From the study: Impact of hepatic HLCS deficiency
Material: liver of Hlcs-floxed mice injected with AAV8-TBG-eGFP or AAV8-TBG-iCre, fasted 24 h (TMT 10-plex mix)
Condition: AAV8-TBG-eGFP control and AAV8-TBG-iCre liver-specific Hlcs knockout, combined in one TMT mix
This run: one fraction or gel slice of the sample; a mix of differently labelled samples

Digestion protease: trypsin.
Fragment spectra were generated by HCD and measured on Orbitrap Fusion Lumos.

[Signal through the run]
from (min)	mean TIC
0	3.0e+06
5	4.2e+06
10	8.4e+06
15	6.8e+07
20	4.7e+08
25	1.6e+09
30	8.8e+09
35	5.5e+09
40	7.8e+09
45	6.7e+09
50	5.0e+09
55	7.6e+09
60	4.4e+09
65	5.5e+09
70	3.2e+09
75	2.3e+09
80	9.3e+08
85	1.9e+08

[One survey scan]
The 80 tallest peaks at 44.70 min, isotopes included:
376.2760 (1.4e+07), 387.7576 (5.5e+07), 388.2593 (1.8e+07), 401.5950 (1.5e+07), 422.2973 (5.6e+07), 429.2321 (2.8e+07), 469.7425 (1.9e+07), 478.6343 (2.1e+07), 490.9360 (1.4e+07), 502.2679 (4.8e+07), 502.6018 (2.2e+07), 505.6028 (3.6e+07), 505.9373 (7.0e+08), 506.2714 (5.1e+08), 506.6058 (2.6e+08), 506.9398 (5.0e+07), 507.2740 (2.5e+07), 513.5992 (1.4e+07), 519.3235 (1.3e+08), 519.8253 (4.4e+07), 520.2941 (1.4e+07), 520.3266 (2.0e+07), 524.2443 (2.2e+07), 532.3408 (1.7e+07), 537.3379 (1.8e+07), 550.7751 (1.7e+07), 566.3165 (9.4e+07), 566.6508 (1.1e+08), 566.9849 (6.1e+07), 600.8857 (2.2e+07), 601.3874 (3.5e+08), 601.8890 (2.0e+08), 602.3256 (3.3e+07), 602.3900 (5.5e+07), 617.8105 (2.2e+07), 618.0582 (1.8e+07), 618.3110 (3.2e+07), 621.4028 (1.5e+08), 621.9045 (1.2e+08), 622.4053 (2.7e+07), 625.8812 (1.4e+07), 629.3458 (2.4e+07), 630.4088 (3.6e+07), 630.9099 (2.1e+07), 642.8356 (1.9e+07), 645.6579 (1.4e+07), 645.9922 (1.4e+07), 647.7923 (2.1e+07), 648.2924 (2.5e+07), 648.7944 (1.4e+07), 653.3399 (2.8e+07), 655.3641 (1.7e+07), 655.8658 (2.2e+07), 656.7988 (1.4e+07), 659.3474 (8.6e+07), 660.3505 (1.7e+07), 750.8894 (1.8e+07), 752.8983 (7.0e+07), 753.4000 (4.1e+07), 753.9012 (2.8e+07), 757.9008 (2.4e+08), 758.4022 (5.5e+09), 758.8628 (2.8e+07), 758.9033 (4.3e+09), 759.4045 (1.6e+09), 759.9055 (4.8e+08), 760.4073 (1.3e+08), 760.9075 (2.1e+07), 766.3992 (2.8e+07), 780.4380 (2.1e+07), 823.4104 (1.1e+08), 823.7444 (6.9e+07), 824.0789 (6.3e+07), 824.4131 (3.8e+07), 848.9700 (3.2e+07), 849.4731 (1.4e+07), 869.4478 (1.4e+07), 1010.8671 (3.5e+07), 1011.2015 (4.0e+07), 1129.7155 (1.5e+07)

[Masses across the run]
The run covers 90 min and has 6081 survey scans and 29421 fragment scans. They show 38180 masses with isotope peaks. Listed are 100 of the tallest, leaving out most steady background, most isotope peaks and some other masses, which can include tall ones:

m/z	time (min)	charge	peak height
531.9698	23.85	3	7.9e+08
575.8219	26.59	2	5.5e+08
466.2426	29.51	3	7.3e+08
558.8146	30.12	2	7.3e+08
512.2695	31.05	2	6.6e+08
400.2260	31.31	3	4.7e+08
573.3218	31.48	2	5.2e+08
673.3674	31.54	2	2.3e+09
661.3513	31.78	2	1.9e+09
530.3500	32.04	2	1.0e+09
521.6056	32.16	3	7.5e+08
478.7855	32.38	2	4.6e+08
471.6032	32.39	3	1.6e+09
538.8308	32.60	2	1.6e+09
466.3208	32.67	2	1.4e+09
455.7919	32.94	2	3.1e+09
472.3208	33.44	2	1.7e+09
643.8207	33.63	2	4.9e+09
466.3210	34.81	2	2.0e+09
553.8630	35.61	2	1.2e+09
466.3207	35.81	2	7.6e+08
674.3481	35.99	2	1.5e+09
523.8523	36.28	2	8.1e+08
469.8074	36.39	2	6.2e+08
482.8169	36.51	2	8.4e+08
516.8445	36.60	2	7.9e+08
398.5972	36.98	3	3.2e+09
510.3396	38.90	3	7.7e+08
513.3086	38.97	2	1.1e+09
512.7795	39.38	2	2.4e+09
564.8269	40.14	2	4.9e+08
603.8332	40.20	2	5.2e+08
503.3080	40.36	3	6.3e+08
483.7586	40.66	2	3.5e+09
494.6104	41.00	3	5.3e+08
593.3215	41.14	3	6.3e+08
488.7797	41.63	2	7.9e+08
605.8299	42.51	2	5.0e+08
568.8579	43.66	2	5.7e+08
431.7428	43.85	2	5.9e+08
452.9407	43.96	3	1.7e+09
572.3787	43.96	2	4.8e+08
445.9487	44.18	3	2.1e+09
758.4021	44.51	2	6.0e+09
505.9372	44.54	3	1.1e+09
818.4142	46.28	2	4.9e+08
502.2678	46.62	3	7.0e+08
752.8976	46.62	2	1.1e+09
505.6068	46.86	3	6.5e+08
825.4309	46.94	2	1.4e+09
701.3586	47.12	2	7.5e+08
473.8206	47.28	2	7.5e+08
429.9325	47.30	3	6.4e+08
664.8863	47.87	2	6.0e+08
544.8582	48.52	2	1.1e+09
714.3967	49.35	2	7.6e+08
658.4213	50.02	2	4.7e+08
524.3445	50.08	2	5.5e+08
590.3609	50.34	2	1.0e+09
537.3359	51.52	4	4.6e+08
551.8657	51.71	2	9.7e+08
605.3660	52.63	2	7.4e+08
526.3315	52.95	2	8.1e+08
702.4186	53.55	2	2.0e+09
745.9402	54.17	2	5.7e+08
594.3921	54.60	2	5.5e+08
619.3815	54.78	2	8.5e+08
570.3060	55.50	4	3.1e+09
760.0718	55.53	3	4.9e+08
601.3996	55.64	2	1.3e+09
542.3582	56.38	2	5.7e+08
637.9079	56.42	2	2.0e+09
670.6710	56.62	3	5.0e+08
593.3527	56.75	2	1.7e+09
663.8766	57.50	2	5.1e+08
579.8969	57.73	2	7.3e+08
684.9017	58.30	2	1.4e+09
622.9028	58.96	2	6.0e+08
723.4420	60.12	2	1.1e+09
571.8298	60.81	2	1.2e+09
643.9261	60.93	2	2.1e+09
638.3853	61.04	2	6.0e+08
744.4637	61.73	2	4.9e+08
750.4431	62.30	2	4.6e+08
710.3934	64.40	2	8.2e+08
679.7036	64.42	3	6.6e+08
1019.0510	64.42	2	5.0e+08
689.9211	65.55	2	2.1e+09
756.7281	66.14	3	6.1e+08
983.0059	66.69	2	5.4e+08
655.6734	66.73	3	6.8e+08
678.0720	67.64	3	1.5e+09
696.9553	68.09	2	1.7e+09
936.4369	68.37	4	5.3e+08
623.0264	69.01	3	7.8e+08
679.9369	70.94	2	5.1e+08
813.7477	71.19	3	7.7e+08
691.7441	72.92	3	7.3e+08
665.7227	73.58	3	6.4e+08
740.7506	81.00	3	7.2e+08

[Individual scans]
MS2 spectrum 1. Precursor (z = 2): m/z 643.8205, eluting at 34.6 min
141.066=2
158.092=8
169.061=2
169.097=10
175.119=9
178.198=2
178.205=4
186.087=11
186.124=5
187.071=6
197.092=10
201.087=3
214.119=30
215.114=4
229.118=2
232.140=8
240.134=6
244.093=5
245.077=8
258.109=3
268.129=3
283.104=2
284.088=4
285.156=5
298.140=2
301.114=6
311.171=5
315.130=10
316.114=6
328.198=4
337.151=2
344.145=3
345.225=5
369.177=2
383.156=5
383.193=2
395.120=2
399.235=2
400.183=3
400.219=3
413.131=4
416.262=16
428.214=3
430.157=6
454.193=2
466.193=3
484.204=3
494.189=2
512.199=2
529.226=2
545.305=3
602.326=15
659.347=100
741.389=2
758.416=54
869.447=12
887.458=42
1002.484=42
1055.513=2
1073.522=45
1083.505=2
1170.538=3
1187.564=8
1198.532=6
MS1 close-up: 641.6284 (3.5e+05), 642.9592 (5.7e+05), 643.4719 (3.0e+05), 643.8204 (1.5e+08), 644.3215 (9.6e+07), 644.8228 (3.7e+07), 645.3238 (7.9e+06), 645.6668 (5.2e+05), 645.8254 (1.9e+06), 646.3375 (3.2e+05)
Putative peptide: VNADEVGGEALGR
How sure: 0.99
From: a variant or close relative of Hemoglobin subunit beta-1 (Hbb-b1, P02088)
Assignments:
141.066=2 = ?
158.092=8 = y1-NH3
169.061=2 = ?
169.097=10 = ?
175.119=9 = y1
178.198=2 = ?
178.205=4 = ?
186.087=11 = int(NA)
186.124=5 = a2
187.071=6 = int(AD)
197.092=10 = b2-NH3
201.087=3 = int(EA)
214.119=30 = b2
215.114=4 = y2-NH3
229.118=2 = int(EV)
232.140=8 = y2
240.134=6 = ?
244.093=5 = int(GGE)
245.077=8 = int(DE)
258.109=3 = int(GEA)
268.129=3 = b3-NH3
283.104=2 = ?
284.088=4 = ?
285.156=5 = b3
298.140=2 = ?
301.114=6 = int(NAD)
311.171=5 = ?
315.130=10 = int(GGEA)
316.114=6 = int(ADE)
328.198=4 = y3-NH3
337.151=2 = ?
344.145=3 = int(DEV)
345.225=5 = y3
369.177=2 = ?
383.156=5 = b4-NH3
383.193=2 = ?
395.120=2 = ?
399.235=2 = y4-NH3
400.183=3 = b4
400.219=3 = ?
413.131=4 = ?
416.262=16 = y4
428.214=3 = ?
430.157=6 = int(NADE)
454.193=2 = ?
466.193=3 = ?
484.204=3 = ?
494.189=2 = ?
512.199=2 = b5-NH3
529.226=2 = b5
545.305=3 = y5
602.326=15 = y6
659.347=100 = y7
741.389=2 = y8-NH3
758.416=54 = y8
869.447=12 = y9-H2O
887.458=42 = y9
1002.484=42 = y10
1055.513=2 = ?
1073.522=45 = y11
1083.505=2 = ?
1170.538=3 = y12-NH3
1187.564=8 = y12
1198.532=6 = ?

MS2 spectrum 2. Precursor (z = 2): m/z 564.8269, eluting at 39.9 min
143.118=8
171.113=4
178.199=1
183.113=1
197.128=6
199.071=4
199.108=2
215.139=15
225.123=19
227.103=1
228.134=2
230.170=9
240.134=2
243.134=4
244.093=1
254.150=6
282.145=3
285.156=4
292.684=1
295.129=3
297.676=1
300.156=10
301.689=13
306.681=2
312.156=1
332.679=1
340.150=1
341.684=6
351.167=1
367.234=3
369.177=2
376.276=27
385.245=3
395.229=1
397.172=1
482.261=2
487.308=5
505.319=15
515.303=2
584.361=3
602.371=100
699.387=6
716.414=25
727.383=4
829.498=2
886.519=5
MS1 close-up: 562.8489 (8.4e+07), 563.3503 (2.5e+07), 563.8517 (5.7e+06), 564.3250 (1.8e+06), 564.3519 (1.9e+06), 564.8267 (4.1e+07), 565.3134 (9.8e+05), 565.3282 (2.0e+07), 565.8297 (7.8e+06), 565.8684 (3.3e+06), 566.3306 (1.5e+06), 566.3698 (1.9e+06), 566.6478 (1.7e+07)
Putative peptide: ELGLNPEK[TMT6plex]
How sure: 0.99
From: Acetyl-CoA acetyltransferase, cytosolic (Acat2, Q8CAY6)
Assignments:
143.118=8 = int(LG-CO)
171.113=4 = int(LG)
178.199=1 = ?
183.113=1 = ?
197.128=6 = ?
199.071=4 = ?
199.108=2 = int(PE-CO)
215.139=15 = a2
225.123=19 = b2-H2O
227.103=1 = int(PE)
228.134=2 = int(LN)
230.170=9 = intact tag
240.134=2 = ?
243.134=4 = b2
244.093=1 = ?
254.150=6 = ?
282.145=3 = b3-H2O
285.156=4 = int(GLN)
292.684=1 = ?
295.129=3 = ?
297.676=1 = ?
300.156=10 = b3
301.689=13 = ?
306.681=2 = ?
312.156=1 = ?
332.679=1 = ?
340.150=1 = ?
341.684=6 = ?
351.167=1 = ?
367.234=3 = ?
369.177=2 = ?
376.276=27 = y1
385.245=3 = ?
395.229=1 = b4-H2O
397.172=1 = ?
482.261=2 = ?
487.308=5 = y2-H2O
505.319=15 = y2
515.303=2 = ?
584.361=3 = y3-H2O
602.371=100 = y3
699.387=6 = y4-NH3
716.414=25 = y4
727.383=4 = ?
829.498=2 = y5
886.519=5 = y6

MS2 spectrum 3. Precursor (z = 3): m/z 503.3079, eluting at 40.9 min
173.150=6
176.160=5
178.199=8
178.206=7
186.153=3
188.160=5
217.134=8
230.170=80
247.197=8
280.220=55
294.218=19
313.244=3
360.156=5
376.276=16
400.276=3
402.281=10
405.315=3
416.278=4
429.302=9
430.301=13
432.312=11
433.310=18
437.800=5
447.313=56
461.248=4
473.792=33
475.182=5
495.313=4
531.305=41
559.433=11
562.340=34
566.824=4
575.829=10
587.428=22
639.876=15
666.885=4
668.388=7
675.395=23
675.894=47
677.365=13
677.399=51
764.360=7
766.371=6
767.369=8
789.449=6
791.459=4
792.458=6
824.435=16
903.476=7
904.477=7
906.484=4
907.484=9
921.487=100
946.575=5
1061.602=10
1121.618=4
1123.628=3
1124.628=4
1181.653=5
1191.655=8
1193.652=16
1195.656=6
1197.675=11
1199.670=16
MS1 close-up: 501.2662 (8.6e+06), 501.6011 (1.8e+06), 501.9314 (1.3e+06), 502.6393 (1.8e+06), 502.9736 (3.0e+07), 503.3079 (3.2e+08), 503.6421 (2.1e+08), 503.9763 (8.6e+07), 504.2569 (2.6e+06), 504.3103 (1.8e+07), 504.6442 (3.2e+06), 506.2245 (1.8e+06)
Putative peptide: [TMT6plex]-K[TMT6plex]PFDDAK[TMT6plex]
How sure: 0.99
From: Glutathione S-transferase A3 (Gsta3, P30115)
Assignments:
173.150=6 = ?
176.160=5 = ?
178.199=8 = ?
178.206=7 = ?
186.153=3 = ?
188.160=5 = ?
217.134=8 = ?
230.170=80 = intact tag
247.197=8 = ?
280.220=55 = ?
294.218=19 = b1^2+
313.244=3 = ?
360.156=5 = int(PFD)
376.276=16 = y1
400.276=3 = ?
402.281=10 = ?
405.315=3 = ?
416.278=4 = b3^2+
429.302=9 = y2-H2O
430.301=13 = ?
432.312=11 = ?
433.310=18 = ?
437.800=5 = ?
447.313=56 = y2
461.248=4 = y6^2+
473.792=33 = b4^2+
475.182=5 = int(PFDD)
495.313=4 = ?
531.305=41 = b5^2+
559.433=11 = a1
562.340=34 = y3
566.824=4 = b6^2+
575.829=10 = ?
587.428=22 = b1
639.876=15 = ?
666.885=4 = ?
668.388=7 = ?
675.395=23 = ?
675.894=47 = ?
677.365=13 = y4
677.399=51 = ?
764.360=7 = ?
766.371=6 = ?
767.369=8 = ?
789.449=6 = ?
791.459=4 = ?
792.458=6 = ?
824.435=16 = y5
903.476=7 = y6-H2O
904.477=7 = y6-H2O isotope
906.484=4 = ?
907.484=9 = ?
921.487=100 = y6
946.575=5 = b4
1061.602=10 = b5
1121.618=4 = ?
1123.628=3 = ?
1124.628=4 = ?
1181.653=5 = ?
1191.655=8 = ?
1193.652=16 = ?
1195.656=6 = ?
1197.675=11 = ?
1199.670=16 = ?

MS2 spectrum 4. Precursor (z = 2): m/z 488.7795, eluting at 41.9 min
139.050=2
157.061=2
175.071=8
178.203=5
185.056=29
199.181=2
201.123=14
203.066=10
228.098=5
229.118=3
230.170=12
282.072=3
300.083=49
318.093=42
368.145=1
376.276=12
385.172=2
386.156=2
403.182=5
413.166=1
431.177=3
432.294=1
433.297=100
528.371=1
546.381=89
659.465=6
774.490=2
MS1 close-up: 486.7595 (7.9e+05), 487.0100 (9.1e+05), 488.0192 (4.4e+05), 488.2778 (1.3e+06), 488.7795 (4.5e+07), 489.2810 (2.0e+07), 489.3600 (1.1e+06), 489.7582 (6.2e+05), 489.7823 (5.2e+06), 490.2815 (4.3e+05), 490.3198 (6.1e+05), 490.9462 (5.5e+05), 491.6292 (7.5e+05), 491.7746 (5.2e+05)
Putative peptide: DSDILGK[TMT6plex]
How sure: 0.99
From: 10 kDa heat shock protein, mitochondrial (Hspe1, Q64433)
Assignments:
139.050=2 = ?
157.061=2 = ?
175.071=8 = a2
178.203=5 = ?
185.056=29 = b2-H2O
199.181=2 = ?
201.123=14 = int(DI-CO)
203.066=10 = b2
228.098=5 = ?
229.118=3 = int(DI)
230.170=12 = intact tag
282.072=3 = ?
300.083=49 = b3-H2O
318.093=42 = b3
368.145=1 = ?
376.276=12 = y1
385.172=2 = ?
386.156=2 = ?
403.182=5 = a4
413.166=1 = b4-H2O
431.177=3 = b4
432.294=1 = ?
433.297=100 = y2
528.371=1 = y3-H2O
546.381=89 = y3
659.465=6 = y4
774.490=2 = y5

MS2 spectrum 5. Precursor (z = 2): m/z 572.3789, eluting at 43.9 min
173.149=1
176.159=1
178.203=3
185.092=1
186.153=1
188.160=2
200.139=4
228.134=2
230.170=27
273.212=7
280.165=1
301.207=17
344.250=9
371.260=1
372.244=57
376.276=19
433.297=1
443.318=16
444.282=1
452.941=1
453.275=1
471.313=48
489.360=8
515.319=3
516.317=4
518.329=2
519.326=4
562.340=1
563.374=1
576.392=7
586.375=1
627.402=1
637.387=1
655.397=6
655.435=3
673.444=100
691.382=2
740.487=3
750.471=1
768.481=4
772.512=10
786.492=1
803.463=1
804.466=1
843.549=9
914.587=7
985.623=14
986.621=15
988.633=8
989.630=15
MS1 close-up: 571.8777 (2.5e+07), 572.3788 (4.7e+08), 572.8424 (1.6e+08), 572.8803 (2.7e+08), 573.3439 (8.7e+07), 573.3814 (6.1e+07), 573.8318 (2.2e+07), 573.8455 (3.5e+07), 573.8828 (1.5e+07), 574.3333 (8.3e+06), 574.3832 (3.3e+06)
Putative peptide: [TMT6plex]-AAVPSIK[TMT6plex]
How sure: 0.99
From: Phosphoglycerate kinase 1 (Pgk1, P09411)
Assignments:
173.149=1 = ?
176.159=1 = ?
178.203=3 = ?
185.092=1 = int(PS)
186.153=1 = ?
188.160=2 = ?
200.139=4 = ?
228.134=2 = ?
230.170=27 = intact tag
273.212=7 = a1
280.165=1 = ?
301.207=17 = b1
344.250=9 = a2
371.260=1 = ?
372.244=57 = b2
376.276=19 = y1
433.297=1 = ?
443.318=16 = a3
444.282=1 = ?
452.941=1 = ?
453.275=1 = ?
471.313=48 = b3
489.360=8 = y2
515.319=3 = ?
516.317=4 = ?
518.329=2 = ?
519.326=4 = ?
562.340=1 = ?
563.374=1 = p-H2O^2+
576.392=7 = y3
586.375=1 = ?
627.402=1 = a5
637.387=1 = b5-H2O
655.397=6 = b5
655.435=3 = y4-H2O
673.444=100 = y4
691.382=2 = ?
740.487=3 = a6
750.471=1 = b6-H2O
768.481=4 = b6
772.512=10 = y5
786.492=1 = ?
803.463=1 = ?
804.466=1 = ?
843.549=9 = y6
914.587=7 = ?
985.623=14 = ?
986.621=15 = ?
988.633=8 = ?
989.630=15 = ?

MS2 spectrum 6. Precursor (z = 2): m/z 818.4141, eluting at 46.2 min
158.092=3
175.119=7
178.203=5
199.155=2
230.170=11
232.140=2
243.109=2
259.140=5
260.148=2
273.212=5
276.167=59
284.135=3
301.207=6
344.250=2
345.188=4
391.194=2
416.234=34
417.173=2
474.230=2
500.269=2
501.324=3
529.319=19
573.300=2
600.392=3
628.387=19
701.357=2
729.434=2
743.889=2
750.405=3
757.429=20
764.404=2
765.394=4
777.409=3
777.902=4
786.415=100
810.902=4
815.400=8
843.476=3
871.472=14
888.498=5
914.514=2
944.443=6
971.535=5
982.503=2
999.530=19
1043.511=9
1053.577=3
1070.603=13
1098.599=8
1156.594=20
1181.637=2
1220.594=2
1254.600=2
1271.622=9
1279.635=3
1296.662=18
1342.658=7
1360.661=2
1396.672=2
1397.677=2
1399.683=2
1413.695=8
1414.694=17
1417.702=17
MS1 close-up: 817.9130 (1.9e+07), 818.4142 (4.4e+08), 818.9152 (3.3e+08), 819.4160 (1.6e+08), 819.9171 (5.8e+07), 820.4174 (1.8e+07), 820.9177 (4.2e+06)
Putative peptide: [TMT6plex]-ADIVENQVM[Oxidation]DTR
How sure: 0.99
From: Glutathione S-transferase Mu 1 (Gstm1, P10649)
Assignments:
158.092=3 = y1-NH3
175.119=7 = y1
178.203=5 = ?
199.155=2 = ?
230.170=11 = intact tag
232.140=2 = ?
243.109=2 = int(NQ)
259.140=5 = y2-NH3
260.148=2 = ?
273.212=5 = a1
276.167=59 = y2
284.135=3 = ?
301.207=6 = b1
344.250=2 = ?
345.188=4 = ?
391.194=2 = y3
416.234=34 = b2
417.173=2 = ?
474.230=2 = y4-CH4SO
500.269=2 = ?
501.324=3 = a3
529.319=19 = b3
573.300=2 = y5-CH4SO
600.392=3 = a4
628.387=19 = b4
701.357=2 = y6-CH4SO
729.434=2 = a5
743.889=2 = ?
750.405=3 = ?
757.429=20 = b5
764.404=2 = ?
765.394=4 = ?
777.409=3 = ?
777.902=4 = ?
786.415=100 = p-CH4SO^2+
810.902=4 = ?
815.400=8 = y7-CH4SO
843.476=3 = a6
871.472=14 = b6
888.498=5 = ?
914.514=2 = ?
944.443=6 = y8-CH4SO
971.535=5 = a7
982.503=2 = b7-NH3
999.530=19 = b7
1043.511=9 = y9-CH4SO
1053.577=3 = ?
1070.603=13 = a8
1098.599=8 = b8
1156.594=20 = y10-CH4SO
1181.637=2 = b9-CH4SO
1220.594=2 = y10
1254.600=2 = ?
1271.622=9 = y11-CH4SO
1279.635=3 = ?
1296.662=18 = b10-CH4SO
1342.658=7 = b10-H2O
1360.661=2 = b10
1396.672=2 = ?
1397.677=2 = ?
1399.683=2 = ?
1413.695=8 = ?
1414.694=17 = ?
1417.702=17 = ?

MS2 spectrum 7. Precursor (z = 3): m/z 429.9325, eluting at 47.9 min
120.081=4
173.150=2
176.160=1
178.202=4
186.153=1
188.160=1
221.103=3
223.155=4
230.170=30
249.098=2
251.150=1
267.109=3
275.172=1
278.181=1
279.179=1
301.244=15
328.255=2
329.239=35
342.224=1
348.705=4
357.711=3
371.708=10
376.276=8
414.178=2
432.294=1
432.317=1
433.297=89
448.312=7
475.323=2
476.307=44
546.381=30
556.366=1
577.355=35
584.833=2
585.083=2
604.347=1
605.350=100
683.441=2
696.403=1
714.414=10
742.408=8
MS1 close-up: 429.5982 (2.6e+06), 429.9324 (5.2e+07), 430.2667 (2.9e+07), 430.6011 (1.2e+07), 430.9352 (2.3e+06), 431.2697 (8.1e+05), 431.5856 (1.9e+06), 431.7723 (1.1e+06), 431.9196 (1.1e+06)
Putative peptide: [TMT6plex]-VFEHIGK[TMT6plex]
How sure: 0.99
From: Catalase (Cat, P24270)
Assignments:
120.081=4 = imm. F
173.150=2 = ?
176.160=1 = ?
178.202=4 = ?
186.153=1 = ?
188.160=1 = ?
221.103=3 = ?
223.155=4 = int(HI-CO)
230.170=30 = intact tag
249.098=2 = int(EH-H2O)
251.150=1 = int(HI)
267.109=3 = int(EH)
275.172=1 = ?
278.181=1 = ?
279.179=1 = ?
301.244=15 = a1
328.255=2 = ?
329.239=35 = b1
342.224=1 = y4^2+
348.705=4 = ?
357.711=3 = ?
371.708=10 = b4^2+
376.276=8 = y1
414.178=2 = int(FEH)
432.294=1 = ?
432.317=1 = ?
433.297=89 = y2
448.312=7 = a2
475.323=2 = ?
476.307=44 = b2
546.381=30 = y3
556.366=1 = ?
577.355=35 = a3
584.833=2 = ?
585.083=2 = ?
604.347=1 = ?
605.350=100 = b3
683.441=2 = y4
696.403=1 = ?
714.414=10 = a4
742.408=8 = b4

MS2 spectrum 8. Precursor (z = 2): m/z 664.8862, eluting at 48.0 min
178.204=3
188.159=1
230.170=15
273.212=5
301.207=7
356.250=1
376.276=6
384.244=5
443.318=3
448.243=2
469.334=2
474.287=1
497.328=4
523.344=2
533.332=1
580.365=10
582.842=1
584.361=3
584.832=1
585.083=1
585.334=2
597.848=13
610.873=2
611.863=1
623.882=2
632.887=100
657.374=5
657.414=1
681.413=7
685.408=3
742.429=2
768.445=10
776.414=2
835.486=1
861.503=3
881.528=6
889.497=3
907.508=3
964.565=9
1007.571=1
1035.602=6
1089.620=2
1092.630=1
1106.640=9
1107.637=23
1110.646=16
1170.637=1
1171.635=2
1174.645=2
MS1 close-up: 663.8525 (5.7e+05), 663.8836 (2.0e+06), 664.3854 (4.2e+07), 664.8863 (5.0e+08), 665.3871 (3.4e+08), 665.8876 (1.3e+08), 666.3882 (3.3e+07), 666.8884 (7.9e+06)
Putative peptide: [TMT6plex]-AM[Oxidation]LSTGFK[TMT6plex]
How sure: 0.99
From: Carbamoyl-phosphate synthase [ammonia], mitochondrial (Cps1, Q8C196) (or a close relative)
Assignments:
178.204=3 = ?
188.159=1 = ?
230.170=15 = intact tag
273.212=5 = a1
301.207=7 = b1
356.250=1 = ?
376.276=6 = y1
384.244=5 = b2-CH4SO
443.318=3 = ?
448.243=2 = b2
469.334=2 = ?
474.287=1 = ?
497.328=4 = b3-CH4SO
523.344=2 = y2
533.332=1 = a3
580.365=10 = y3
582.842=1 = ?
584.361=3 = b4-CH4SO
584.832=1 = ?
585.083=1 = ?
585.334=2 = ?
597.848=13 = ?
610.873=2 = ?
611.863=1 = ?
623.882=2 = ?
632.887=100 = p-CH4SO^2+
657.374=5 = ?
657.414=1 = ?
681.413=7 = y4
685.408=3 = b5-CH4SO
742.429=2 = b6-CH4SO
768.445=10 = y5
776.414=2 = ?
835.486=1 = ?
861.503=3 = ?
881.528=6 = y6
889.497=3 = b7-CH4SO
907.508=3 = ?
964.565=9 = y7-CH4SO
1007.571=1 = ?
1035.602=6 = ?
1089.620=2 = ?
1092.630=1 = ?
1106.640=9 = ?
1107.637=23 = ?
1110.646=16 = ?
1170.637=1 = ?
1171.635=2 = ?
1174.645=2 = ?

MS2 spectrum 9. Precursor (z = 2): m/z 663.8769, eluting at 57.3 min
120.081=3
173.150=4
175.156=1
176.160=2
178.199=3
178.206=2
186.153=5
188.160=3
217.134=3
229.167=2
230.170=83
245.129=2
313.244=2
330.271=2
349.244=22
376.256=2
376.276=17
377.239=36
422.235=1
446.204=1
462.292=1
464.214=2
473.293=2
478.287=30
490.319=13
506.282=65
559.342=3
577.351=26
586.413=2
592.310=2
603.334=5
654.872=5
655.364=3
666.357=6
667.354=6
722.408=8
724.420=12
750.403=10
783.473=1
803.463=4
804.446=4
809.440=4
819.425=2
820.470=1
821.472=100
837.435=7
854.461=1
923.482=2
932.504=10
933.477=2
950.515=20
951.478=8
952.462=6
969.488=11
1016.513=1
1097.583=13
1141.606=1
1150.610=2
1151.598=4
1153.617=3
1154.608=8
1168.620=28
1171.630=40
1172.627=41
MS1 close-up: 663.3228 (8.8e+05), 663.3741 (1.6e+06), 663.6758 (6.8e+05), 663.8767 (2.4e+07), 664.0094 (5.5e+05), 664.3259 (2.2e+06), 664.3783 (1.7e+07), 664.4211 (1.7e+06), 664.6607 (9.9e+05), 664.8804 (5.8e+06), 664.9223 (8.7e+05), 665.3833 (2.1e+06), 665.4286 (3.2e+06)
Putative peptide: [TMT6plex]-FEPFSNK[TMT6plex]
How sure: 0.99
From: Calreticulin (Calr, P14211)
Assignments:
120.081=3 = imm. F
173.150=4 = ?
175.156=1 = ?
176.160=2 = ?
178.199=3 = ?
178.206=2 = ?
186.153=5 = ?
188.160=3 = ?
217.134=3 = int(PF-CO)
229.167=2 = ?
230.170=83 = intact tag
245.129=2 = int(PF)
313.244=2 = ?
330.271=2 = ?
349.244=22 = a1
376.256=2 = ?
376.276=17 = y1
377.239=36 = b1
422.235=1 = ?
446.204=1 = int(PFSN)
462.292=1 = ?
464.214=2 = ?
473.293=2 = y2-NH3
478.287=30 = a2
490.319=13 = y2
506.282=65 = b2
559.342=3 = y3-H2O
577.351=26 = y3
586.413=2 = ?
592.310=2 = ?
603.334=5 = b3
654.872=5 = p-H2O^2+
655.364=3 = p-NH3^2+
666.357=6 = ?
667.354=6 = ?
722.408=8 = a4
724.420=12 = y4
750.403=10 = b4
783.473=1 = ?
803.463=4 = y5-H2O
804.446=4 = y5-NH3
809.440=4 = a5
819.425=2 = b5-H2O
820.470=1 = ?
821.472=100 = y5
837.435=7 = b5
854.461=1 = ?
923.482=2 = a6
932.504=10 = y6-H2O
933.477=2 = b6-H2O
950.515=20 = y6
951.478=8 = b6
952.462=6 = ?
969.488=11 = ?
1016.513=1 = ?
1097.583=13 = ?
1141.606=1 = ?
1150.610=2 = ?
1151.598=4 = ?
1153.617=3 = ?
1154.608=8 = ?
1168.620=28 = ?
1171.630=40 = ?
1172.627=41 = ?

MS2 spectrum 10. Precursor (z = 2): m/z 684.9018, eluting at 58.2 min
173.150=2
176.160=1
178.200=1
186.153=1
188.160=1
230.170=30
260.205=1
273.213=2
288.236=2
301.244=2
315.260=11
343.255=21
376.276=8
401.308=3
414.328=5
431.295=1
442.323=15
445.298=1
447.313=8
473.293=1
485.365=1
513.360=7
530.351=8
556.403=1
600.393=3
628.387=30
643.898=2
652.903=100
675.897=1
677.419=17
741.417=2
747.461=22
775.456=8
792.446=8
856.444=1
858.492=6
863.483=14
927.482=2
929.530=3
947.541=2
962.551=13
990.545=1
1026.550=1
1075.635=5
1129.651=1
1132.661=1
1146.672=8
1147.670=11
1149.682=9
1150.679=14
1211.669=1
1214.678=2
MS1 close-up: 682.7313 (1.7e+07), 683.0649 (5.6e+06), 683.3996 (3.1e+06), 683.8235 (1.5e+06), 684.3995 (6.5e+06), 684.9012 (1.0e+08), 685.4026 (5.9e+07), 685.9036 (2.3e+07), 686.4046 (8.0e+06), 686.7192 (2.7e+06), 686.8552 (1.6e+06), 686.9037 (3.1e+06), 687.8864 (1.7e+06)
Putative peptide: [TMT6plex]-LVADFM[Oxidation]AK[TMT6plex]
How sure: 0.99
From: Alcohol dehydrogenase 1 (Adh1, P00329)
Assignments:
173.150=2 = ?
176.160=1 = ?
178.200=1 = ?
186.153=1 = ?
188.160=1 = ?
230.170=30 = intact tag
260.205=1 = ?
273.213=2 = ?
288.236=2 = ?
301.244=2 = ?
315.260=11 = a1
343.255=21 = b1
376.276=8 = y1
401.308=3 = ?
414.328=5 = a2
431.295=1 = ?
442.323=15 = b2
445.298=1 = ?
447.313=8 = y2
473.293=1 = ?
485.365=1 = a3
513.360=7 = b3
530.351=8 = y3-CH4SO
556.403=1 = ?
600.393=3 = a4
628.387=30 = b4
643.898=2 = ?
652.903=100 = p-CH4SO^2+
675.897=1 = p-H2O^2+
677.419=17 = y4-CH4SO
741.417=2 = y4
747.461=22 = a5
775.456=8 = b5
792.446=8 = y5-CH4SO
856.444=1 = y5
858.492=6 = b6-CH4SO
863.483=14 = y6-CH4SO
927.482=2 = y6
929.530=3 = b7-CH4SO
947.541=2 = ?
962.551=13 = y7-CH4SO
990.545=1 = ?
1026.550=1 = y7
1075.635=5 = ?
1129.651=1 = ?
1132.661=1 = ?
1146.672=8 = ?
1147.670=11 = ?
1149.682=9 = ?
1150.679=14 = ?
1211.669=1 = ?
1214.678=2 = ?

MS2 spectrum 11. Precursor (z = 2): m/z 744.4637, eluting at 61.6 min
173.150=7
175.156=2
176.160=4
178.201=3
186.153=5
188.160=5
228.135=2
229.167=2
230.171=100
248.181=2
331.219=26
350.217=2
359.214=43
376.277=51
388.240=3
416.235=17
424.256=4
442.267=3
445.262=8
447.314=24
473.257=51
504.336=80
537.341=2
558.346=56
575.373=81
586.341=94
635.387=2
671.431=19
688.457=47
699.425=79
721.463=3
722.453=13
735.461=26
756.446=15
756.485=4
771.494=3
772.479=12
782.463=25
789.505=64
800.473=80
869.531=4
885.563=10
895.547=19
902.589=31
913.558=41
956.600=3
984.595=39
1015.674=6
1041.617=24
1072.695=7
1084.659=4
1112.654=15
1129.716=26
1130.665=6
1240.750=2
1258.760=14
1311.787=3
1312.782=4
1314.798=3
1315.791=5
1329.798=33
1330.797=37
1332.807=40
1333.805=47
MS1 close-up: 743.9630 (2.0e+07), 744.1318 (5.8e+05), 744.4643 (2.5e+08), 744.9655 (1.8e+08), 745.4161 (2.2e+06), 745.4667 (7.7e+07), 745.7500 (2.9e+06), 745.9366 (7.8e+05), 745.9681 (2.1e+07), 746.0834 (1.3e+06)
Putative peptide: [TMT6plex]-EGGLLTLAGAK[TMT6plex]
How sure: 0.99
From: Dihydropteridine reductase (Qdpr, Q8BVI4)
Assignments:
173.150=7 = ?
175.156=2 = ?
176.160=4 = ?
178.201=3 = ?
186.153=5 = ?
188.160=5 = ?
228.135=2 = int(GGL)
229.167=2 = ?
230.171=100 = intact tag
248.181=2 = ?
331.219=26 = a1
350.217=2 = ?
359.214=43 = b1
376.277=51 = y1
388.240=3 = a2
416.235=17 = b2
424.256=4 = ?
442.267=3 = ?
445.262=8 = a3
447.314=24 = y2
473.257=51 = b3
504.336=80 = y3
537.341=2 = ?
558.346=56 = y4-NH3
575.373=81 = y4
586.341=94 = b4
635.387=2 = ?
671.431=19 = y5-NH3
688.457=47 = y5
699.425=79 = b5
721.463=3 = ?
722.453=13 = ?
735.461=26 = p-H2O^2+
756.446=15 = ?
756.485=4 = ?
771.494=3 = y6-H2O
772.479=12 = y6-NH3
782.463=25 = b6-H2O
789.505=64 = y6
800.473=80 = b6
869.531=4 = ?
885.563=10 = y7-NH3
895.547=19 = b7-H2O
902.589=31 = y7
913.558=41 = b7
956.600=3 = a8
984.595=39 = b8
1015.674=6 = y8
1041.617=24 = b9
1072.695=7 = y9
1084.659=4 = a10
1112.654=15 = b10
1129.716=26 = y10
1130.665=6 = ?
1240.750=2 = ?
1258.760=14 = ?
1311.787=3 = ?
1312.782=4 = ?
1314.798=3 = ?
1315.791=5 = ?
1329.798=33 = ?
1330.797=37 = ?
1332.807=40 = ?
1333.805=47 = ?

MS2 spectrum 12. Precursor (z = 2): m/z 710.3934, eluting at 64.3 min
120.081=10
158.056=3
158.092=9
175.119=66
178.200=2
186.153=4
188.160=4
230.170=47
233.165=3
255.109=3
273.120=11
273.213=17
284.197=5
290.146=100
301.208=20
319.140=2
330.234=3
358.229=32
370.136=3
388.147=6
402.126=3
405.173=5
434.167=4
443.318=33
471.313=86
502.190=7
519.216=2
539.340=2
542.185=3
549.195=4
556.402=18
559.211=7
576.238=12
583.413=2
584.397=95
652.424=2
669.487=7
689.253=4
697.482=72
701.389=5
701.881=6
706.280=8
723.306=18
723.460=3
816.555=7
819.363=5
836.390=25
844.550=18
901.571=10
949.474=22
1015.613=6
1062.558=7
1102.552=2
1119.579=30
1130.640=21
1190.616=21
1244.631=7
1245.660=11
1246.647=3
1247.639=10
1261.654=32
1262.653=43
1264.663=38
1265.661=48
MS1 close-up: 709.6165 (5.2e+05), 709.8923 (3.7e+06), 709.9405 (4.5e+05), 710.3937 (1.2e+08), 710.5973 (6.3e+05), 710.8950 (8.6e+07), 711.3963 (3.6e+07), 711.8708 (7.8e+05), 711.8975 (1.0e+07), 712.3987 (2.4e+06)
Putative peptide: [TMT6plex]-AGLILFGNDDR
How sure: 0.99
From: Cytosolic 10-formyltetrahydrofolate dehydrogenase (Aldh1l1, Q8R0Y6)
Assignments:
120.081=10 = imm. F
158.056=3 = ?
158.092=9 = y1-NH3
175.119=66 = y1
178.200=2 = ?
186.153=4 = ?
188.160=4 = ?
230.170=47 = intact tag
233.165=3 = ?
255.109=3 = ?
273.120=11 = y2-NH3
273.213=17 = a1
284.197=5 = int(GLI)
290.146=100 = y2
301.208=20 = b1
319.140=2 = int(FGN)
330.234=3 = a2
358.229=32 = b2
370.136=3 = ?
388.147=6 = y3-NH3
402.126=3 = int(GNDD)
405.173=5 = y3
434.167=4 = int(FGND)
443.318=33 = a3
471.313=86 = b3
502.190=7 = y4-NH3
519.216=2 = y4
539.340=2 = ?
542.185=3 = ?
549.195=4 = ?
556.402=18 = a4
559.211=7 = y5-NH3
576.238=12 = y5
583.413=2 = ?
584.397=95 = b4
652.424=2 = ?
669.487=7 = a5
689.253=4 = ?
697.482=72 = b5
701.389=5 = p-H2O^2+
701.881=6 = p-NH3^2+
706.280=8 = y6-NH3
723.306=18 = y6
723.460=3 = ?
816.555=7 = a6
819.363=5 = y7-NH3
836.390=25 = y7
844.550=18 = b6
901.571=10 = b7
949.474=22 = y8
1015.613=6 = b8
1062.558=7 = y9
1102.552=2 = y10-NH3
1119.579=30 = y10
1130.640=21 = b9
1190.616=21 = ?
1244.631=7 = ?
1245.660=11 = b10
1246.647=3 = ?
1247.639=10 = ?
1261.654=32 = ?
1262.653=43 = ?
1264.663=38 = ?
1265.661=48 = ?

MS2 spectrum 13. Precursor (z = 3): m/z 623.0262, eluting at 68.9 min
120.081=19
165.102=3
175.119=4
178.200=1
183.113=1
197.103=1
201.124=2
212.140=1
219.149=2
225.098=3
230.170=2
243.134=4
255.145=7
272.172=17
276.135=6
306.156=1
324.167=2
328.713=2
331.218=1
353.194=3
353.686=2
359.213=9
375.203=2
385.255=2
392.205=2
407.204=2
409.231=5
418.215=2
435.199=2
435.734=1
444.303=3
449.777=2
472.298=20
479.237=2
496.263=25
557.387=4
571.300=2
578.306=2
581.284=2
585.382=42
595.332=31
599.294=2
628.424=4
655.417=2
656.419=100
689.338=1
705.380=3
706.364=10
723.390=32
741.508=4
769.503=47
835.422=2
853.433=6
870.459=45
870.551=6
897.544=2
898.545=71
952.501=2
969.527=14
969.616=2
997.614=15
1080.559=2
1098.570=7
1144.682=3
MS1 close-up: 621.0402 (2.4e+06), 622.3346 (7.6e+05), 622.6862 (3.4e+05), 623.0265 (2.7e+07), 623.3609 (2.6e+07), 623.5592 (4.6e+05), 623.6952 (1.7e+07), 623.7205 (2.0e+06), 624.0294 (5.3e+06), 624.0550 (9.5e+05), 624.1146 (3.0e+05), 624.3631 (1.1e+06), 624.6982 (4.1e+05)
Putative peptide: [TMT6plex]-ELLALEVFQVSHPR
How sure: 0.99
From: Maleylacetoacetate isomerase (Gstz1, Q9WVL0)
Assignments:
120.081=19 = imm. F
165.102=3 = ?
175.119=4 = y1
178.200=1 = ?
183.113=1 = ?
197.103=1 = int(SH-CO)
201.124=2 = ?
212.140=1 = ?
219.149=2 = ?
225.098=3 = int(SH)
230.170=2 = intact tag
243.134=4 = int(LE)
255.145=7 = y2-NH3
272.172=17 = y2
276.135=6 = int(FQ)
306.156=1 = int(VSH-H2O)
324.167=2 = int(VSH)
328.713=2 = ?
331.218=1 = a1
353.194=3 = y6-H2O^2+
353.686=2 = y6-NH3^2+
359.213=9 = b1
375.203=2 = int(VFQ)
385.255=2 = ?
392.205=2 = y3-NH3
407.204=2 = ?
409.231=5 = y3
418.215=2 = ?
435.199=2 = ?
435.734=1 = y7^2+
444.303=3 = a2
449.777=2 = ?
472.298=20 = b2
479.237=2 = y4-NH3
496.263=25 = y4
557.387=4 = a3
571.300=2 = ?
578.306=2 = y5-NH3
581.284=2 = ?
585.382=42 = b3
595.332=31 = y5
599.294=2 = ?
628.424=4 = a4
655.417=2 = ?
656.419=100 = b4
689.338=1 = ?
705.380=3 = y6-H2O
706.364=10 = y6-NH3
723.390=32 = y6
741.508=4 = a5
769.503=47 = b5
835.422=2 = ?
853.433=6 = y7-NH3
870.459=45 = y7
870.551=6 = a6
897.544=2 = ?
898.545=71 = b6
952.501=2 = y8-NH3
969.527=14 = y8
969.616=2 = a7
997.614=15 = b7
1080.559=2 = y9-H2O
1098.570=7 = y9
1144.682=3 = b8

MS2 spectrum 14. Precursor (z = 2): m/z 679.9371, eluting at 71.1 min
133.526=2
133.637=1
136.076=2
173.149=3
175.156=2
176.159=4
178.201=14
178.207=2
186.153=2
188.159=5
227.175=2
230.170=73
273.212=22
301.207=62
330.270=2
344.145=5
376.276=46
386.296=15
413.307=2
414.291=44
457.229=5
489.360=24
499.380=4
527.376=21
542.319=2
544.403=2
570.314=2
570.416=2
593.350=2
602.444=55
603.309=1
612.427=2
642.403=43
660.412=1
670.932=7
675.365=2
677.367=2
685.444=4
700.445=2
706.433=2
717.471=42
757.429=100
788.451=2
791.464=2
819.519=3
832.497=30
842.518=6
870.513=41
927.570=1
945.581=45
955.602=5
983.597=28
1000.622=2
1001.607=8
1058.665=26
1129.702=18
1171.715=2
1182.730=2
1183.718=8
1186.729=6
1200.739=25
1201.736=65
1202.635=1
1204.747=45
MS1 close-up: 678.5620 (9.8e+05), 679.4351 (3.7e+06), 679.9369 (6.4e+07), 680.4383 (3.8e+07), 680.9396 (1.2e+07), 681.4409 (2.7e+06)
Putative peptide: [TMT6plex]-AILDDLLK[TMT6plex]
How sure: 0.99
From: Long-chain-fatty-acid--CoA ligase 1 (Acsl1, P41216)
Assignments:
133.526=2 = ?
133.637=1 = ?
136.076=2 = ?
173.149=3 = ?
175.156=2 = ?
176.159=4 = ?
178.201=14 = ?
178.207=2 = ?
186.153=2 = ?
188.159=5 = ?
227.175=2 = int(IL)
230.170=73 = intact tag
273.212=22 = a1
301.207=62 = b1
330.270=2 = ?
344.145=5 = int(LDD)
376.276=46 = y1
386.296=15 = a2
413.307=2 = ?
414.291=44 = b2
457.229=5 = int(ILDD)
489.360=24 = y2
499.380=4 = a3
527.376=21 = b3
542.319=2 = ?
544.403=2 = ?
570.314=2 = ?
570.416=2 = ?
593.350=2 = ?
602.444=55 = y3
603.309=1 = ?
612.427=2 = ?
642.403=43 = b4
660.412=1 = ?
670.932=7 = p-H2O^2+
675.365=2 = ?
677.367=2 = ?
685.444=4 = ?
700.445=2 = y4-NH3
706.433=2 = ?
717.471=42 = y4
757.429=100 = b5
788.451=2 = ?
791.464=2 = ?
819.519=3 = ?
832.497=30 = y5
842.518=6 = a6
870.513=41 = b6
927.570=1 = y6-H2O
945.581=45 = y6
955.602=5 = a7
983.597=28 = b7
1000.622=2 = ?
1001.607=8 = ?
1058.665=26 = y7
1129.702=18 = ?
1171.715=2 = ?
1182.730=2 = ?
1183.718=8 = ?
1186.729=6 = ?
1200.739=25 = ?
1201.736=65 = ?
1202.635=1 = ?
1204.747=45 = ?

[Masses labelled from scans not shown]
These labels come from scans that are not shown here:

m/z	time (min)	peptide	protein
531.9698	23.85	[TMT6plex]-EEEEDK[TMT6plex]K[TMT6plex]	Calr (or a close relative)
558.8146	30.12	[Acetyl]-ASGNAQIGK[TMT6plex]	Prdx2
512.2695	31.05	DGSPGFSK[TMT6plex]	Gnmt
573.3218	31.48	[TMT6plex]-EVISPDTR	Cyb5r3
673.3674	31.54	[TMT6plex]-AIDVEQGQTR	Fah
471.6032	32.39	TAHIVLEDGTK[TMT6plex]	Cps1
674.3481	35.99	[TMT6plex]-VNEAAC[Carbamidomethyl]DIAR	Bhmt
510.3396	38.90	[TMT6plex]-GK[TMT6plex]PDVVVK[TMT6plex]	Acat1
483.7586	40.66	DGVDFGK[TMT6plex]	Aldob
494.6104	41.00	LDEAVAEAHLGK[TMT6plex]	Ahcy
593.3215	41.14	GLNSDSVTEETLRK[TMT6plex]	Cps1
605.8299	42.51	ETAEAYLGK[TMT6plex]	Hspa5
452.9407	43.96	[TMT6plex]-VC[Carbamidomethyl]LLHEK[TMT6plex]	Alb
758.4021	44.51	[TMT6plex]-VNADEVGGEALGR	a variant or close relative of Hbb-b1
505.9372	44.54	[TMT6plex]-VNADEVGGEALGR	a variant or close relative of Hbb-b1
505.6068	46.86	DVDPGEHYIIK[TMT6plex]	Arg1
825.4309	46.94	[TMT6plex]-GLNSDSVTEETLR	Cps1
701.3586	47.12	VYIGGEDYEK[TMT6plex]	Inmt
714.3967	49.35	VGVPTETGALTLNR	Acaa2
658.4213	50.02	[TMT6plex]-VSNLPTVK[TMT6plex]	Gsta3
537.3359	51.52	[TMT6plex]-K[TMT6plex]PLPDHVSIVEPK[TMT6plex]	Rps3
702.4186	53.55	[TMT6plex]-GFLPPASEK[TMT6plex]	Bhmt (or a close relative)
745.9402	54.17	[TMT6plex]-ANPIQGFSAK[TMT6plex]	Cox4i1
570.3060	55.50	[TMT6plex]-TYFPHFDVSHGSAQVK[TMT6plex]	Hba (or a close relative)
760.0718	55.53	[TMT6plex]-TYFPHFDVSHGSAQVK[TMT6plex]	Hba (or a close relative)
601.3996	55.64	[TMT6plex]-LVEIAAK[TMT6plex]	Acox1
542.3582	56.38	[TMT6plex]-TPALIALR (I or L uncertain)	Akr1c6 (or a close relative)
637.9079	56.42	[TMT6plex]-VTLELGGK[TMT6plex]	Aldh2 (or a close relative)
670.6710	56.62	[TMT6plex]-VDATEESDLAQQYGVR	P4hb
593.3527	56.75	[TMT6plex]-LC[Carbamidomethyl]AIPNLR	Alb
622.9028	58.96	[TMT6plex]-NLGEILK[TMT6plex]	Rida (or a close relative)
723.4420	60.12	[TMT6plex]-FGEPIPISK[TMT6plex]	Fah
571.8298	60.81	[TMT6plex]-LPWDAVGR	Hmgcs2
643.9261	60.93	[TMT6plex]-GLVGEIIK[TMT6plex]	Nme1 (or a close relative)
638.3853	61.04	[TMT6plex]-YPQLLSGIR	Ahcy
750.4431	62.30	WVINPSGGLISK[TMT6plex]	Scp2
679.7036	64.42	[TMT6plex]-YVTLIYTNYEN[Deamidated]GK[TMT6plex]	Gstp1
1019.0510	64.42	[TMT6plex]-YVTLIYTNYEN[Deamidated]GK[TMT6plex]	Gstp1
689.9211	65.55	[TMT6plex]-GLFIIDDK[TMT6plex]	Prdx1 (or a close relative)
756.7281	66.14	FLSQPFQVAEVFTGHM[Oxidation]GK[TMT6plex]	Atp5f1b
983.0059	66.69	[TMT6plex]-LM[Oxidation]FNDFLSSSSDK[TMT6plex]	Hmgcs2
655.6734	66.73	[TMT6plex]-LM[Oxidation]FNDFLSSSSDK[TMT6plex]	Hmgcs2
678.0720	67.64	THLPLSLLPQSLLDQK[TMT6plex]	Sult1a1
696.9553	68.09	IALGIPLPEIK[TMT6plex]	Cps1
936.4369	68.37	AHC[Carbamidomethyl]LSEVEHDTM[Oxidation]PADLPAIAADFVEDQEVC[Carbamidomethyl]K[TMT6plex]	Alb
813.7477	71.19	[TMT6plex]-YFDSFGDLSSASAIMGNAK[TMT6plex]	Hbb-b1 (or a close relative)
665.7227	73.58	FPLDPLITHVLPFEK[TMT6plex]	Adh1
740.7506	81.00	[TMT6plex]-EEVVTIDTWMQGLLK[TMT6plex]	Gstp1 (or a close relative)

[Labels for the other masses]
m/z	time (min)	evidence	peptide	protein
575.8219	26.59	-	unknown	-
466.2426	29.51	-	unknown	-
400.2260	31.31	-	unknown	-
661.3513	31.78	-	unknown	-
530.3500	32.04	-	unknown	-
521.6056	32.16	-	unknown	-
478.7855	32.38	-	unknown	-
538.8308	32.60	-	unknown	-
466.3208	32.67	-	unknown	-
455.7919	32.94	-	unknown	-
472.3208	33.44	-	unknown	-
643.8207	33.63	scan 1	VNADEVGGEALGR	a variant or close relative of Hbb-b1
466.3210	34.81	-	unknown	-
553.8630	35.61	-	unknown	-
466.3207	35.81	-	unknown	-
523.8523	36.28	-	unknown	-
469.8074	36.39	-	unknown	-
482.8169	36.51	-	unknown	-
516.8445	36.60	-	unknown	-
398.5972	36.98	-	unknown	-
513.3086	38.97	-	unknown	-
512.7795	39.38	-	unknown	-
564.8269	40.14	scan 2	ELGLNPEK[TMT6plex]	Acat2
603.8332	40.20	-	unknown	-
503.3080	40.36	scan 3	[TMT6plex]-K[TMT6plex]PFDDAK[TMT6plex]	Gsta3
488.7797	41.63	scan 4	DSDILGK[TMT6plex]	Hspe1
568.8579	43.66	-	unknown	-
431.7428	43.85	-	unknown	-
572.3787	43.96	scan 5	[TMT6plex]-AAVPSIK[TMT6plex]	Pgk1
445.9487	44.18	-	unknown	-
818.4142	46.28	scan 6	[TMT6plex]-ADIVENQVM[Oxidation]DTR	Gstm1
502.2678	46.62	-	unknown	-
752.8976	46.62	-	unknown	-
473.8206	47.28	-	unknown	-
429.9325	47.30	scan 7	[TMT6plex]-VFEHIGK[TMT6plex]	Cat
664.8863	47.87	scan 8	[TMT6plex]-AM[Oxidation]LSTGFK[TMT6plex]	Cps1 (or a close relative)
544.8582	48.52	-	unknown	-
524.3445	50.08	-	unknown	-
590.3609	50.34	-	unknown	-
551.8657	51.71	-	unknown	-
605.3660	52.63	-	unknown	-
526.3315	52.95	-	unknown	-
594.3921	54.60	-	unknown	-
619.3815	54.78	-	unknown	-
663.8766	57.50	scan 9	[TMT6plex]-FEPFSNK[TMT6plex]	Calr
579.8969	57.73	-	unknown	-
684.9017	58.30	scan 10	[TMT6plex]-LVADFM[Oxidation]AK[TMT6plex]	Adh1
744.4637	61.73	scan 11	[TMT6plex]-EGGLLTLAGAK[TMT6plex]	Qdpr
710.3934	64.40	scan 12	[TMT6plex]-AGLILFGNDDR	Aldh1l1
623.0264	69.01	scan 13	[TMT6plex]-ELLALEVFQVSHPR	Gstz1
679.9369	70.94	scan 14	[TMT6plex]-AILDDLLK[TMT6plex]	Acsl1
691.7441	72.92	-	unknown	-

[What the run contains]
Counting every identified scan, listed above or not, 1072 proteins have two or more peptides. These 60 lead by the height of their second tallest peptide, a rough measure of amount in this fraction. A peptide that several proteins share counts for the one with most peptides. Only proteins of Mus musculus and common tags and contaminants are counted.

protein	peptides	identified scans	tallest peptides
Albumin (Alb, P07724)	18	69	1.7e+09 1.7e+09 5.3e+08
Carbamoyl-phosphate synthase [ammonia], mitochondrial (Cps1, Q8C196)	36	250	1.7e+09 1.6e+09 1.4e+09
Betaine--homocysteine S-methyltransferase 1 (Bhmt, O35490)	14	141	2.0e+09 1.5e+09 4.0e+07
Fumarylacetoacetase (Fah, P35505)	11	24	2.3e+09 1.1e+09 2.5e+08
Hemoglobin subunit beta-1 (Hbb-b1, P02088)	12	235	6.0e+09 7.7e+08 1.6e+08
Hydroxymethylglutaryl-CoA synthase, mitochondrial (Hmgcs2, P54869)	13	91	1.2e+09 6.8e+08 4.1e+08
Glutathione S-transferase P 1 (Gstp1, P19157)	11	189	7.2e+08 6.6e+08 1.8e+08
Alcohol dehydrogenase 1 (Adh1, P00329)	8	78	1.4e+09 6.4e+08 1.8e+08
Adenosylhomocysteinase (Ahcy, P50247)	11	46	6.0e+08 5.3e+08 9.5e+07
Aldehyde dehydrogenase, mitochondrial (Aldh2, P47738)	12	34	2.0e+09 5.2e+08 2.4e+08
Calreticulin (Calr, P14211)	6	25	7.9e+08 5.1e+08 6.2e+07
Glutathione S-transferase A3 (Gsta3, P30115)	7	42	6.3e+08 4.7e+08 8.3e+07
Maleylacetoacetate isomerase (Gstz1, Q9WVL0)	6	54	7.8e+08 4.3e+08 3.2e+08
10 kDa heat shock protein, mitochondrial (Hspe1, Q64433)	3	8	7.9e+08 4.1e+08 6.2e+06
2-iminobutanoate/2-iminopropanoate deaminase (Rida, P52760)	3	40	6.0e+08 4.0e+08 1.1e+07
Carbonic anhydrase 3 (Ca3, P16015)	11	33	6.3e+08 3.8e+08 1.8e+08
Arginase-1 (Arg1, Q61176)	9	55	6.5e+08 3.7e+08 2.4e+08
Sterol carrier protein 2 (Scp2, P32020)	9	48	4.6e+08 3.7e+08 8.6e+07
Cytosolic 10-formyltetrahydrofolate dehydrogenase (Aldh1l1, Q8R0Y6)	17	81	8.2e+08 3.0e+08 1.5e+08
Peroxisomal acyl-coenzyme A oxidase 1 (Acox1, Q9R0H0)	9	23	1.3e+09 3.0e+08 1.7e+08
ATP synthase F(1) complex catalytic subunit beta, mitochondrial (Atp5f1b, P56480)	9	30	6.1e+08 2.6e+08 3.9e+07
Argininosuccinate synthase (Ass1, P16460)	6	28	3.7e+08 2.6e+08 3.4e+06
Small ribosomal subunit protein eS1 (Rps3a, P97351)	3	6	2.9e+08 2.6e+08 2.2e+07
ATP synthase peripheral stalk subunit d, mitochondrial (Atp5pd, Q9DCX2)	4	10	3.3e+08 2.5e+08 4.2e+07
Protein disulfide-isomerase A3 (Pdia3, P27773)	8	26	3.6e+08 2.3e+08 1.4e+08
ATP synthase F(1) complex subunit alpha, mitochondrial (Atp5f1a, Q03265)	8	21	3.4e+08 2.3e+08 1.4e+08
Hemoglobin subunit alpha (Hba, P01942)	17	67	3.1e+09 2.2e+08 5.2e+07
Glutathione S-transferase Mu 1 (Gstm1, P10649)	7	20	4.9e+08 2.2e+08 1.1e+08
Annexin A5 (Anxa5, P48036)	5	13	2.2e+08 2.2e+08 1.4e+07
Methylmalonate-semialdehyde/malonate-semialdehyde dehydrogenase [acylating], mitochondrial (Aldh6a1, Q9EQ20)	10	25	3.4e+08 2.1e+08 1.0e+08
Long-chain-fatty-acid--CoA ligase 1 (Acsl1, P41216)	12	22	5.1e+08 2.1e+08 1.5e+08
60 kDa heat shock protein, mitochondrial (Hspd1, P63038)	11	92	2.2e+08 1.9e+08 1.6e+08
Alpha-aminoadipic semialdehyde dehydrogenase (Aldh7a1, Q9DBF1)	7	26	3.5e+08 1.8e+08 4.9e+07
Alpha-1-antitrypsin 1-3 (Serpina1c, Q00896) (or a close relative)	8	21	2.9e+08 1.8e+08 1.6e+08
Carboxylesterase 3A (Ces3a, Q63880)	5	19	2.0e+08 1.8e+08 1.3e+08
Delta(3,5)-Delta(2,4)-dienoyl-CoA isomerase, mitochondrial (Ech1, O35459)	5	11	2.0e+08 1.8e+08 1.2e+08
2-aminomuconic semialdehyde dehydrogenase (Aldh8a1, Q8BH00)	5	11	2.6e+08 1.7e+08 3.1e+07
Indolethylamine N-methyltransferase (Inmt, P40936)	4	12	7.5e+08 1.6e+08 8.5e+07
Fructose-bisphosphate aldolase A (Aldoa, P05064)	3	5	1.6e+08 1.6e+08 3.0e+04
Ornithine transcarbamylase, mitochondrial (Otc, P11725)	8	58	2.3e+08 1.5e+08 5.0e+07
Pregnancy zone protein (Pzp, Q61838)	18	38	2.1e+08 1.5e+08 1.2e+08
Fructose-bisphosphate aldolase B (Aldob, Q91Y97)	13	34	3.5e+09 1.5e+08 1.1e+08
Serotransferrin (Tf, Q921I1)	5	15	2.2e+08 1.5e+08 8.4e+07
Fatty acid synthase (Fasn, P19096)	24	49	1.8e+08 1.4e+08 9.6e+07
Phosphoglycerate kinase 1 (Pgk1, P09411)	6	20	4.8e+08 1.4e+08 4.8e+07
Peptidyl-prolyl cis-trans isomerase A (Ppia, P17742)	5	12	1.4e+08 1.4e+08 2.4e+07
Transketolase (Tkt, P40142)	7	29	1.6e+08 1.3e+08 2.9e+07
Heat shock cognate 71 kDa protein (Hspa8, P63017)	7	28	2.4e+08 1.3e+08 7.0e+07
Regucalcin (Rgn, Q64374)	6	23	2.2e+08 1.3e+08 7.7e+07
L-serine dehydratase/L-threonine deaminase (Sds, Q8VBT2)	6	20	2.1e+08 1.3e+08 3.5e+07
Stress-70 protein, mitochondrial (Hspa9, P38647)	7	17	2.0e+08 1.3e+08 6.3e+07
NADP-dependent malic enzyme (Me1, P06801)	7	14	1.4e+08 1.3e+08 4.3e+07
Large ribosomal subunit protein uL4 (Rpl4, Q9D8E6)	5	10	2.9e+08 1.3e+08 1.5e+07
Peroxiredoxin-2 (Prdx2, Q61171)	2	7	7.3e+08 1.3e+08
Peptidyl-prolyl cis-trans isomerase B (Ppib, P24369)	3	5	1.6e+08 1.3e+08 1.6e+07
Succinate dehydrogenase [ubiquinone] flavoprotein subunit, mitochondrial (Sdha, Q8K2B3)	6	14	3.9e+08 1.2e+08 1.0e+08
Malate dehydrogenase, cytoplasmic (Mdh1, P14152)	5	12	1.6e+08 1.2e+08 2.7e+07
Endoplasmin (Hsp90b1, P08113)	5	11	1.4e+08 1.2e+08 3.7e+07
Apolipoprotein E (Apoe, P08226)	3	8	3.5e+08 1.2e+08 3.1e+07
Bifunctional epoxide hydrolase 2 (Ephx2, P34914)	10	24	2.2e+08 1.1e+08 7.6e+07